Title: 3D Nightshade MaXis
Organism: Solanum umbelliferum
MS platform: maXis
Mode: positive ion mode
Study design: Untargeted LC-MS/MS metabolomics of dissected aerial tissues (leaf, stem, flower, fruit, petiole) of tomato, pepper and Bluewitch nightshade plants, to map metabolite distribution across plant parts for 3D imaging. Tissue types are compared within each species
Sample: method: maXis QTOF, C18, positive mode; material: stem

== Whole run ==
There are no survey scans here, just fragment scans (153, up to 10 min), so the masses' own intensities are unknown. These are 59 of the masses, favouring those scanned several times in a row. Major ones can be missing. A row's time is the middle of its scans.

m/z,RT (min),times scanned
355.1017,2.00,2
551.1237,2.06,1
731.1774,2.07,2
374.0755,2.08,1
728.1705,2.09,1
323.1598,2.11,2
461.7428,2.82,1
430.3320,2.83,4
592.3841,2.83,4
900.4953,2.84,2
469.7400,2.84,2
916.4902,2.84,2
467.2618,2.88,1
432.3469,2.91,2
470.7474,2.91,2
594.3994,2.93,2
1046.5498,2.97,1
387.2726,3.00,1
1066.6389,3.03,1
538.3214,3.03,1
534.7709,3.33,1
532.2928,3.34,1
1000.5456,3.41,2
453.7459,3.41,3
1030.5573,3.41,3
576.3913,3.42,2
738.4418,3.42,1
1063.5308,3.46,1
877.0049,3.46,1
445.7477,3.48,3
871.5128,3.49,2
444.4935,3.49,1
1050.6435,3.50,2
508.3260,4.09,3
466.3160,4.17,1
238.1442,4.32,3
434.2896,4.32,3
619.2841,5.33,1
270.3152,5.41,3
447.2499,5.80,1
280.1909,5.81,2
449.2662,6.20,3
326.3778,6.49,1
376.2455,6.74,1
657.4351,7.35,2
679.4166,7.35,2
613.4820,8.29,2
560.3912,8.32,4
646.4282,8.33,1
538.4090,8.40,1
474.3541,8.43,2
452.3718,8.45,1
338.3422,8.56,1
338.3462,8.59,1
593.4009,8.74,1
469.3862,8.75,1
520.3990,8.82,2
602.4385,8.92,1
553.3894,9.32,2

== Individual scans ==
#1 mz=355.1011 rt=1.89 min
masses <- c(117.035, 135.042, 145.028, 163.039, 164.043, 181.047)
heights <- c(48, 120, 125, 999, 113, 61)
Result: [M+H]+ of Chlorogenic Acid (C16H18O9); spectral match. O=C(C=Cc1ccc(O)c(O)c1)OC1CC(O)(C(=O)O)CC(O)C1O Ambiguous: Cryptochlorogenic acid (O=C(C=Cc1ccc(O)c(O)c1)OC1C(O)CC(O)(C(=O)O)CC1O) fits too. (Organic oxygen compounds > Organooxygen compounds).
Peak assignments: 163.039 C9H7O3+ (loss of C7H12O6); 145.028 C9H5O2+

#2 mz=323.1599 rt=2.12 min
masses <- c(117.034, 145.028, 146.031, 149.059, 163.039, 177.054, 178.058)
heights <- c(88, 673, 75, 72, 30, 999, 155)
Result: Likely formula C16H22N2O5 ([M+H]+, ion C16H23N2O5+). Class: Cinnamic acids and derivatives.
Peak assignments: 177.054 C10H9O3+ (loss of C6H14N2O2); 149.059 C9H9O2+ (loss of C7H14N2O3); 145.028 C9H5O2+ (loss of C7H18N2O3); 117.034 C8H5O+
Ranked candidates for C16H22N2O5 [M+H]+: Feruloyl lysine, COc1cc(C=CC(=O)NCCCCC(N)C(=O)O)ccc1O (in silico) 0.12; COc1cc(C=CC(=O)NC(CCCCN)C(=O)O)ccc1O (in silico) 0.03; not listed 0.85

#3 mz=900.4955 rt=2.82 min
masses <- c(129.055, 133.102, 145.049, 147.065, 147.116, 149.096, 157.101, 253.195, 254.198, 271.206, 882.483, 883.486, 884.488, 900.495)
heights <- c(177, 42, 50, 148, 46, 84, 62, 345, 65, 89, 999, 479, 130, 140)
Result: Tentatively CC1CNC2(OC3CC4C5CC=C6CC(OC7OC(CO)C(O)C(OC8OC(CO)C(O)C(O)C8O)C7OC7OC(C)C(O)C(O)C7O)CCC6(C)C5CCC4(C)C3C2C)C(O)C1 or a related isomer (C45H73NO17, [M+H]+). Class: Steroids and steroid derivatives.
Peak assignments: 900.495 C45H74NO17+ (precursor); 882.483 C45H72NO16+ (loss of H2O); 271.206 C19H27O+; 253.195 C19H25+; 157.101 C12H13+; 149.096 C10H13O+; 147.116 C11H15+; 147.065 C6H11O4+; 145.049 C6H9O4+; 133.102 C10H13+; 129.055 C6H9O3+

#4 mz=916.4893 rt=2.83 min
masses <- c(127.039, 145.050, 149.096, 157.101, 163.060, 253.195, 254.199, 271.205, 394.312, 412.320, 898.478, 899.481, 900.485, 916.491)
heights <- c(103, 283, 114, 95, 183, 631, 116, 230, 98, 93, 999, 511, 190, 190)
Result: Likely formula C45H73NO18 ([M+H]+, ion C45H74NO18+). Class: Steroids and steroid derivatives.
Peak assignments: 916.491 C45H74NO18+ (precursor); 898.478 C45H72NO17+ (loss of H2O); 412.320 C27H42NO2+; 394.312 C27H40NO+; 271.205 C19H27O+; 253.195 C19H25+; 163.060 C6H11O5+; 157.101 C12H13+; 149.096 C10H13O+; 145.050 C6H9O4+; 127.039 C6H7O3+
Ranked candidates for C45H73NO18 [M+H]+: CC1CNC2(OC3CC4C5CC=C6CC(OC7OC(CO)C(OC8OC(CO)C(O)C(O)C8OC8OC(CO)C(O)C(O)C8O)C(O)C7O)CCC6(C)C5CCC4(C)C3C2C)C(O)C1 (in silico) 0.11; CC1CNC2(OC3CC4C5CC=C6CC(OC7OC(CO)C(O)C(OC8OC(CO)C(O)C(O)C8O)C7OC7OC(CO)C(O)C(O)C7O)CCC6(C)C5CCC4(C)C3C2C)C(O)C1 (in silico) 0.08; not listed 0.81

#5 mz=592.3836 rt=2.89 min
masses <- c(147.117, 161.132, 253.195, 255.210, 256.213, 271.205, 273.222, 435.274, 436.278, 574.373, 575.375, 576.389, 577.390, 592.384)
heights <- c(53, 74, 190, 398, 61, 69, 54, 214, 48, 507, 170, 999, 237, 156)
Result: Likely formula C33H53NO8 ([M+H]+, ion C33H54NO8+).

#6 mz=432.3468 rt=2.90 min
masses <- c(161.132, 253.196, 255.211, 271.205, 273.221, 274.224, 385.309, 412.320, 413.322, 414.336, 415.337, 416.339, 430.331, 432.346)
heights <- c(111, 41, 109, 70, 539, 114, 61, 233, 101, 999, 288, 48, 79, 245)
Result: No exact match. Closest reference: 22,26-Imino-5alpha-cholestan-3beta,16beta-diol, CC1CCC(C(C)C2C(O)CC3C4CCC5CC(O)CCC5(C)C4CCC32C)NC1 ([M+H]+ 418.3680), shifted by +13.9793 (+O -H2). That gives C27H45NO3 ([M+H]+). The formula is firmer than the structure.
Peak assignments: 432.346 C27H46NO3+ (precursor); 414.336 C27H44NO2+ (loss of H2O); 273.221 C19H29O+ (loss of C8H17NO2); 271.205 C19H27O+ (loss of C8H19NO2); 255.211 C19H27+ (loss of C8H19NO3); 161.132 C12H17+

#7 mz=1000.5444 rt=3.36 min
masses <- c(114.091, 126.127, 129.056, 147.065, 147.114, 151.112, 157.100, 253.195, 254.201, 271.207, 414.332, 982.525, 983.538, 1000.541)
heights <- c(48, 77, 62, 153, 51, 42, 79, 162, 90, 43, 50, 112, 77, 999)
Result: Tentatively CC1CCC2(NC1)OC1CC3C4CC=C5CC(OC6OC(CO)C(OC7OC(C)C(O)C(O)C7OC7OCC(O)C(O)C7O)C(O)C6OC6OC(C)C(O)C(O)C6O)CCC5(C)C4CCC3(C)C1C2C or a related isomer (C50H81NO19, [M+H]+). Class: Steroids and steroid derivatives.
Peak assignments: 1000.541 C50H82NO19+ (precursor); 271.207 C19H27O+; 253.195 C19H25+; 157.100 C12H13+; 151.112 C10H15O+; 147.065 C6H11O4+; 129.056 C6H9O3+; 126.127 C8H16N+; 114.091 C6H12NO+
Ranked candidates for C50H81NO19 [M+H]+: CC1CCC2(NC1)OC1CC3C4CC=C5CC(OC6OC(CO)C(OC7OC(C)C(O)C(O)C7OC7OCC(O)C(O)C7O)C(O)C6OC6OC(C)C(O)C(O)C6O)CCC5(C)C4CCC3(C)C1C2C 0.10; CC1CCC2(NC1)OC1CC3C4CC=C5CC(OC6OC(CO)C(OC7OC(C)C(O)C(O)C7O)C(OC7OCC(O)C(O)C7O)C6OC6OC(C)C(O)C(O)C6O)CCC5(C)C4CCC3(C)C1C2C 0.04; not listed 0.86

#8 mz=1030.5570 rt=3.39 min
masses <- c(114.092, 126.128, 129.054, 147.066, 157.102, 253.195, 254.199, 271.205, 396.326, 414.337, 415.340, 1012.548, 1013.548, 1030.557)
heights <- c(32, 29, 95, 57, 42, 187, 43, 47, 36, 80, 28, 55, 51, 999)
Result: Likely formula C51H83NO20 ([M+H]+, ion C51H84NO20+). Class: Steroids and steroid derivatives.
Peak assignments: 1030.557 C51H84NO20+ (precursor); 1012.548 C51H82NO19+ (loss of H2O); 414.337 C27H44NO2+; 396.326 C27H42NO+; 271.205 C19H27O+; 253.195 C19H25+; 157.102 C12H13+; 147.066 C6H11O4+; 129.054 C6H9O3+; 126.128 C8H16N+; 114.092 C6H12NO+

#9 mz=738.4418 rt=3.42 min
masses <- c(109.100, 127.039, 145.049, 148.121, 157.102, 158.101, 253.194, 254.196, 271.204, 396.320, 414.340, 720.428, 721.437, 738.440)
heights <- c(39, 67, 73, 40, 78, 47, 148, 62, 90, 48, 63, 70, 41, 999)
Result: Tentatively CC1CCC2(NC1)OC1CC3C4CC=C5CC(OC6OC(CO)C(O)C(OC7OC(CO)C(O)C(O)C7O)C6O)CCC5(C)C4CCC3(C)C1C2C or a related isomer (C39H63NO12, [M+H]+). Class: Steroids and steroid derivatives.
Peak assignments: 738.440 C39H64NO12+ (precursor); 720.428 C39H62NO11+ (loss of H2O); 271.204 C19H27O+; 253.194 C19H25+; 157.102 C12H13+; 145.049 C6H9O4+; 127.039 C6H7O3+; 109.100 C8H13+
Ranked candidates for C39H63NO12 [M+H]+: CC1CCC2(NC1)OC1CC3C4CC=C5CC(OC6OC(CO)C(O)C(OC7OC(CO)C(O)C(O)C7O)C6O)CCC5(C)C4CCC3(C)C1C2C 0.21; CC1CCC2(NC1)OC1CC3C4CC=C5CC(OC6OC(CO)C(OC7OC(CO)C(O)C(O)C7O)C(O)C6O)CCC5(C)C4CCC3(C)C1C2C (in silico) 0.07; not listed 0.72

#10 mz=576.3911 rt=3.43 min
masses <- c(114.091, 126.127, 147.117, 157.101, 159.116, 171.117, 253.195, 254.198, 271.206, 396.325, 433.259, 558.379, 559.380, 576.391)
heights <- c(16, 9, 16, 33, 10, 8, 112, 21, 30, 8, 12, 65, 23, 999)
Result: Tentatively 3beta-{O-glucopyranosyloxy}-22alphaN-spirosol-5-ene, CC1CCC2(NC1)OC1CC3C4CC=C5CC(OC6OC(CO)C(O)C(O)C6O)CCC5(C)C4CCC3(C)C1C2C or a related isomer (C33H53NO7, [M+H]+). Class: Steroids and steroid derivatives.
Peak assignments: 576.391 C33H54NO7+ (precursor); 558.379 C33H52NO6+ (loss of H2O); 433.259 C25H37O6+ (loss of C8H17NO); 396.325 C27H42NO+ (loss of C6H12O6); 271.206 C19H27O+; 253.195 C19H25+; 171.117 C13H15+; 159.116 C12H15+; 157.101 C12H13+; 147.117 C11H15+; 126.127 C8H16N+; 114.091 C6H12NO+

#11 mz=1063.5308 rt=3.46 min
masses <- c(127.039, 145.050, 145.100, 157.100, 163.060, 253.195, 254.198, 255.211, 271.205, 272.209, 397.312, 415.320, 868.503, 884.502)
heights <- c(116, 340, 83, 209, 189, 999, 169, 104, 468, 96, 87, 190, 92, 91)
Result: Tentatively CC(CCC1(O)OC2CC3C4CC=C5CC(OC6OC(CO)C(OC7OC(CO)C(O)C(O)C7OC7OC(CO)C(O)C(O)C7O)C(O)C6O)CCC5(C)C4CCC3(C)C2C1C)COC1OC(CO)C(O)C(O)C1O or a related isomer (C51H84O24, [M+H-H2O]+). Class: Steroids and steroid derivatives.
Peak assignments: 415.320 C27H43O3+; 397.312 C27H41O2+; 271.205 C19H27O+; 255.211 C19H27+; 253.195 C19H25+; 163.060 C6H11O5+; 157.100 C12H13+; 145.100 C11H13+; 145.050 C6H9O4+; 127.039 C6H7O3+

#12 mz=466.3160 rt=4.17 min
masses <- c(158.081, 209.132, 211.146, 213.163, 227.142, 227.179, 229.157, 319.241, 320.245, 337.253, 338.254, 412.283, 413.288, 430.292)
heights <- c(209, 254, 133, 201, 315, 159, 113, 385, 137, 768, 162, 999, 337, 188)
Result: Tentative: glycocholic acid (C26H43NO6, [M+H]+), CC(CCC(=O)NCC(=O)O)C1CCC2C3C(O)CC4CC(O)CCC4(C)C3CC(O)C12C, or a close isomer. The isomer glycohyocholic acid (CC(CCC(=O)NCC(=O)O)C1CCC2C3C(O)C(O)C4CC(O)CCC4(C)C3CCC12C) fits about as well. Belongs to Steroids and steroid derivatives.
Peak assignments: 430.292 C26H40NO4+ (loss of 2 H2O); 412.283 C26H38NO3+ (loss of 3 H2O); 337.253 C24H33O+; 319.241 C24H31+; 229.157 C16H21O+; 227.179 C17H23+; 227.142 C16H19O+; 213.163 C16H21+; 209.132 C16H17+; 158.081 C7H12NO3+

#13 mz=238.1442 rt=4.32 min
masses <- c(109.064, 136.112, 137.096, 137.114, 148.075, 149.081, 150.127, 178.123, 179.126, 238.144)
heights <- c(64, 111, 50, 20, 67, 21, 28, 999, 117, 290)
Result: Likely formula C13H19NO3 ([M+H]+, ion C13H20NO3+).
Peak assignments: 238.144 C13H20NO3+ (precursor); 178.123 C11H16NO+ (loss of C2H4O2); 148.075 C9H10NO+ (loss of C4H10O2); 137.096 C9H13O+ (loss of C4H7NO2); 136.112 C9H14N+ (loss of C4H6O3); 109.064 C7H9O+ (loss of C6H11NO2)

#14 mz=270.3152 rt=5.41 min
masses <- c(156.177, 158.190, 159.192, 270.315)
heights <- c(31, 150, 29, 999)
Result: [M]+ of C18H40N, probably Dimethyldioctylammonium, CCCCCCCC[N+](C)(C)CCCCCCCC. Class: Organonitrogen compounds.
Peak assignments: 270.315 C18H40N+ (precursor); 158.190 C10H24N+ (loss of C8H16)
Ranked candidates for C18H40N [M]+: Dimethyldioctylammonium, CCCCCCCC[N+](C)(C)CCCCCCCC 0.83; not listed 0.17

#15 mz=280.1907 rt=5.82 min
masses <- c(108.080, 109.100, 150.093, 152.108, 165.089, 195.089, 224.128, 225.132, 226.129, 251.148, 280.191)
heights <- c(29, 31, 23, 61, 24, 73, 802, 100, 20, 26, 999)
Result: Likely formula C16H25NO3 ([M+H]+, ion C16H26NO3+).
Peak assignments: 280.191 C16H26NO3+ (precursor); 224.128 C12H18NO3+ (loss of C4H8); 152.108 C9H14NO+ (loss of C7H12O2)

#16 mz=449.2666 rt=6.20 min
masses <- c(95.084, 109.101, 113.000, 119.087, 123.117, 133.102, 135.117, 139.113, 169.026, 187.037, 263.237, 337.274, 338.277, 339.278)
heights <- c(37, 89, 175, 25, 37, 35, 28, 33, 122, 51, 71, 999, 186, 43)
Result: Tentatively CCCCCC=CCC=CCCCCCCCC(=O)OCC(O)COP(=O)(O)OC or a related isomer (C22H41O7P, [M+H]+). Class: Glycerophospholipids.
Peak assignments: 337.274 C21H37O3+ (loss of CH5O4P); 263.237 C18H31O+ (loss of C4H11O6P); 187.037 C4H12O6P+; 169.026 C4H10O5P+; 113.000 CH6O4P+; 109.101 C8H13+

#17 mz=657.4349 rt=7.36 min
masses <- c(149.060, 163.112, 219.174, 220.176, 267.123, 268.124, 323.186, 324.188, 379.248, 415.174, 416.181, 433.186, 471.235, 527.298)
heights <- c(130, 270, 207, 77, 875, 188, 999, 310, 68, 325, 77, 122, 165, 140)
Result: [M+H]+ of C39H60O8; best candidate, uncertain: CC(C)(C)c1cc(CCC(=O)OCC(CO)(CO)COC(=O)CCc2cc(C(C)(C)C)c(O)c(C(C)(C)C)c2)cc(C(C)(C)C)c1O. Class: Benzene and substituted derivatives.
Peak assignments: 527.298 C31H43O7+ (loss of C8H18O); 471.235 C27H35O7+ (loss of C12H26O); 433.186 C23H29O8+; 415.174 C23H27O7+; 379.248 C22H35O5+; 323.186 C18H27O5+; 267.123 C14H19O5+; 219.174 C15H23O+; 163.112 C11H15O+; 149.060 C9H9O2+
Ranked candidates for C39H60O8 [M+H]+: CC(C)(C)c1cc(CCC(=O)OCC(CO)(CO)COC(=O)CCc2cc(C(C)(C)C)c(O)c(C(C)(C)C)c2)cc(C(C)(C)C)c1O 0.65; CC(C)(C)c1cc(CCC(=O)OCC(C)(COC(=O)CCc2cc(C(C)(C)C)c(O)c(C(C)(C)C)c2)C(O)O)cc(C(C)(C)C)c1O 0.07; not listed 0.28

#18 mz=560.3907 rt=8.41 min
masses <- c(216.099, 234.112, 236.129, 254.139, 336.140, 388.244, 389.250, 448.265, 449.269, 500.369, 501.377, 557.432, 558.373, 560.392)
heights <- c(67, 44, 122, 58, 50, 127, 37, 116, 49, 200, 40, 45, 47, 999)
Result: Likely formula C31H55NO6 ([M+Na]+, ion C31H55NNaO6+).
Peak assignments: 560.392 C31H55NNaO6+ (precursor); 500.369 C29H51NNaO4+ (loss of C2H4O2); 448.265 C23H39NNaO6+ (loss of C8H16); 388.244 C21H35NNaO4+ (loss of C10H20O2); 336.140 C15H23NNaO6+; 254.139 C13H20NO4+; 236.129 C13H18NO3+; 234.112 C13H16NO3+; 216.099 C11H15NNaO2+

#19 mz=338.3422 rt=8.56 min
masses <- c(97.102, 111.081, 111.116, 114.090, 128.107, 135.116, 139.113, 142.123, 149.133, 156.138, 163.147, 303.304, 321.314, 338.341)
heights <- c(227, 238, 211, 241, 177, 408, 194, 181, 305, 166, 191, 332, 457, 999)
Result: Lipid FA 22:1 amide (C22H43NO, [M+H]+); chains and positions are not fixed.
Peak assignments: 338.341 C22H44NO+ (precursor); 321.314 C22H41O+ (loss of NH3); 303.304 C22H39+ (loss of H2O + NH3); 163.147 C12H19+; 156.138 C9H18NO+ (loss of C13H26); 149.133 C11H17+; 142.123 C8H16NO+ (loss of C14H28); 135.116 C10H15+; 128.107 C7H14NO+; 114.090 C6H12NO+; 111.116 C8H15+; 111.081 C7H11O+; 97.102 C7H13+

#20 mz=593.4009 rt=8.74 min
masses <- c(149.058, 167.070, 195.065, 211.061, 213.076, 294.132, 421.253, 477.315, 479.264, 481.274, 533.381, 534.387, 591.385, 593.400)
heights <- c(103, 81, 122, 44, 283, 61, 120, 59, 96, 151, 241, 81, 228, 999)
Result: [M+Na]+ of C32H58O8; best candidate, uncertain: tris(2-ethylhexyl) 2-acetyloxypropane-1,2,3-tricarboxylate, CCCCC(CC)COC(=O)CC(CC(=O)OCC(CC)CCCC)(OC(C)=O)C(=O)OCC(CC)CCCC. Class: Carboxylic acids and derivatives.
Peak assignments: 593.400 C32H58NaO8+ (precursor); 533.381 C30H54NaO6+ (loss of C2H4O2); 481.274 C24H42NaO8+ (loss of C8H16); 479.264 C24H40NaO8+ (loss of C8H18); 477.315 C26H46NaO6+ (loss of C6H12O2); 421.253 C22H38NaO6+ (loss of C10H20O2); 213.076 C10H13O5+; 211.061 C10H11O5+; 195.065 C10H11O4+; 167.070 C9H11O3+; 149.058 C7H10NaO2+
Ranked candidates for C32H58O8 [M+Na]+: tris(2-ethylhexyl) 2-acetyloxypropane-1,2,3-tricarboxylate, CCCCC(CC)COC(=O)CC(CC(=O)OCC(CC)CCCC)(OC(C)=O)C(=O)OCC(CC)CCCC 0.57; CC(=O)OC(CC(=O)OCCCCCC(C)C)(CC(=O)OCCCCCC(C)C)C(=O)OCCCCCC(C)C 0.06; not listed 0.37

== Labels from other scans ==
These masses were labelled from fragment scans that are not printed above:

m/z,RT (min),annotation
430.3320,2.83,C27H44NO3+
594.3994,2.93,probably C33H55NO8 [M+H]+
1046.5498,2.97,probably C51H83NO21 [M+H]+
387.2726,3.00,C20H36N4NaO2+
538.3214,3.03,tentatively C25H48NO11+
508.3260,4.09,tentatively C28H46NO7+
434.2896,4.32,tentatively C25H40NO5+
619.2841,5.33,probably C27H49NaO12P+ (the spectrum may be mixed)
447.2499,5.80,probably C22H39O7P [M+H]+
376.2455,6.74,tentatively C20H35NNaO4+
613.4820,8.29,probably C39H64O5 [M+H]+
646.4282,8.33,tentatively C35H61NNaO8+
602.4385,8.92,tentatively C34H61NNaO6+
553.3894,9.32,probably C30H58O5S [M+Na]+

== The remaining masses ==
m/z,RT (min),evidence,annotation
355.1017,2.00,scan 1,"putatively Chlorogenic Acid or an isomer, C16H18O9 [M+H]+"
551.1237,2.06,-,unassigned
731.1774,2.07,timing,probably [2M+Na]+ of the molecule that gives 355.1017 (putatively Chlorogenic Acid or an isomer)
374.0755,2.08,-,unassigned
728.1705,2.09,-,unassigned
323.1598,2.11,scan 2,probably C16H22N2O5 [M+H]+
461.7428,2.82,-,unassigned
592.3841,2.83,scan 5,probably C33H53NO8 [M+H]+
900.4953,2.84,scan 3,"tentatively CC1CNC2(OC3CC4C5CC=C6CC(OC7OC(CO)C(O)C(OC8OC(CO)C(O)C(O)C8O)C7OC7OC(C)C(O)C(O)C7O)CCC6(C)C5CCC4(C)C3C2C)C(O)C1 or an isomer, C45H73NO17 [M+H]+"
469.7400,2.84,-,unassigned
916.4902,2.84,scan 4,probably C45H73NO18 [M+H]+
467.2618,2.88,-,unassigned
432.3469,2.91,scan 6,probably C27H45NO3 [M+H]+
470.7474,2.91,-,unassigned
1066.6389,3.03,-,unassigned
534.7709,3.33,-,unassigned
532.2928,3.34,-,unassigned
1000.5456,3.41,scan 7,"tentatively CC1CCC2(NC1)OC1CC3C4CC=C5CC(OC6OC(CO)C(OC7OC(C)C(O)C(O)C7OC7OCC(O)C(O)C7O)C(O)C6OC6OC(C)C(O)C(O)C6O)CCC5(C)C4CCC3(C)C1C2C or an isomer, C50H81NO19 [M+H]+"
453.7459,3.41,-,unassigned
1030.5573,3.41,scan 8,probably C51H83NO20 [M+H]+
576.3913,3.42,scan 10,"tentatively 3beta-{O-glucopyranosyloxy}-22alphaN-spirosol-5-ene or an isomer, C33H53NO7 [M+H]+"
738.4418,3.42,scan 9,"tentatively CC1CCC2(NC1)OC1CC3C4CC=C5CC(OC6OC(CO)C(O)C(OC7OC(CO)C(O)C(O)C7O)C6O)CCC5(C)C4CCC3(C)C1C2C or an isomer, C39H63NO12 [M+H]+"
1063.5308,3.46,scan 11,"tentatively CC(CCC1(O)OC2CC3C4CC=C5CC(OC6OC(CO)C(OC7OC(CO)C(O)C(O)C7OC7OC(CO)C(O)C(O)C7O)C(O)C6O)CCC5(C)C4CCC3(C)C2C1C)COC1OC(CO)C(O)C(O)C1O or an isomer, C51H84O24 [M+H-H2O]+"
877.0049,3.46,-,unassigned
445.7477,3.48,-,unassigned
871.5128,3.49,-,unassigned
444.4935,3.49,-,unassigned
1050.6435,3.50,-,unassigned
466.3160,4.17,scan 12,"tentatively glycocholic acid or an isomer, C26H43NO6 [M+H]+"
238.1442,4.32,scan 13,probably C13H19NO3 [M+H]+
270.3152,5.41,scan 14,"likely Dimethyldioctylammonium, C18H40N [M]+, usually a lab contaminant"
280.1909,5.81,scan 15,probably C16H25NO3 [M+H]+
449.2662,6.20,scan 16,"tentatively CCCCCC=CCC=CCCCCCCCC(=O)OCC(O)COP(=O)(O)OC or an isomer, C22H41O7P [M+H]+"
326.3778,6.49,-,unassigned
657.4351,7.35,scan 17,"tentatively CC(C)(C)c1cc(CCC(=O)OCC(CO)(CO)COC(=O)CCc2cc(C(C)(C)C)c(O)c(C(C)(C)C)c2)cc(C(C)(C)C)c1O, C39H60O8 [M+H]+, usually a lab contaminant"
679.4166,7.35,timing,"probably [M+Na]+ of the molecule that gives 657.4351 (C39H60O8), usually a lab contaminant"
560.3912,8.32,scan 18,probably C31H55NO6 [M+Na]+
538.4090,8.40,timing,probably [M+H]+ of the molecule that gives 560.3912 (C31H55NO6)
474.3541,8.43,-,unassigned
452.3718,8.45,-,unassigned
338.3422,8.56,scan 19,"FA 22:1 amide, C22H43NO [M+H]+, usually a lab contaminant"
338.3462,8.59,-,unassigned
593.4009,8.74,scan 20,"tentatively tris(2-ethylhexyl) 2-acetyloxypropane-1,2,3-tricarboxylate, C32H58O8 [M+Na]+, usually a lab contaminant"
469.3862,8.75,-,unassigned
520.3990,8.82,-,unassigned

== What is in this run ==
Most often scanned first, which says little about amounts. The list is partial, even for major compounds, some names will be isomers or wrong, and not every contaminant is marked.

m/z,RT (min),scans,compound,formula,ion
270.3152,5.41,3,"likely Dimethyldioctylammonium, usually a lab contaminant",C18H40N,[M]+
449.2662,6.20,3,tentatively CCCCCC=CCC=CCCCCCCCC(=O)OCC(O)COP(=O)(O)OC or an isomer,C22H41O7P,[M+H]+
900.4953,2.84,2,tentatively CC1CNC2(OC3CC4C5CC=C6CC(OC7OC(CO)C(O)C(OC8OC(CO)C(O)C(O)C8O)C7OC7OC(C)C(O)C(O)C7O)CCC6(C)C5CCC4(C)C3C2C)C(O)C1 or an isomer,C45H73NO17,[M+H]+
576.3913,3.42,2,tentatively 3beta-{O-glucopyranosyloxy}-22alphaN-spirosol-5-ene or an isomer,C33H53NO7,[M+H]+
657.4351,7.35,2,"tentatively CC(C)(C)c1cc(CCC(=O)OCC(CO)(CO)COC(=O)CCc2cc(C(C)(C)C)c(O)c(C(C)(C)C)c2)cc(C(C)(C)C)c1O, usually a lab contaminant",C39H60O8,[M+H]+
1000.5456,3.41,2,tentatively CC1CCC2(NC1)OC1CC3C4CC=C5CC(OC6OC(CO)C(OC7OC(C)C(O)C(O)C7OC7OCC(O)C(O)C7O)C(O)C6OC6OC(C)C(O)C(O)C6O)CCC5(C)C4CCC3(C)C1C2C or an isomer,C50H81NO19,[M+H]+
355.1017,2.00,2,putatively Chlorogenic Acid or an isomer,C16H18O9,[M+H]+
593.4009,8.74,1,"tentatively tris(2-ethylhexyl) 2-acetyloxypropane-1,2,3-tricarboxylate, usually a lab contaminant",C32H58O8,[M+Na]+
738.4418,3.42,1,tentatively CC1CCC2(NC1)OC1CC3C4CC=C5CC(OC6OC(CO)C(O)C(OC7OC(CO)C(O)C(O)C7O)C6O)CCC5(C)C4CCC3(C)C1C2C or an isomer,C39H63NO12,[M+H]+
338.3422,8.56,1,"FA 22:1 amide, usually a lab contaminant",C22H43NO,[M+H]+
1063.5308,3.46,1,tentatively CC(CCC1(O)OC2CC3C4CC=C5CC(OC6OC(CO)C(OC7OC(CO)C(O)C(O)C7OC7OC(CO)C(O)C(O)C7O)C(O)C6O)CCC5(C)C4CCC3(C)C2C1C)COC1OC(CO)C(O)C(O)C1O or an isomer,C51H84O24,[M+H-H2O]+
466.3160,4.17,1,tentatively glycocholic acid or an isomer,C26H43NO6,[M+H]+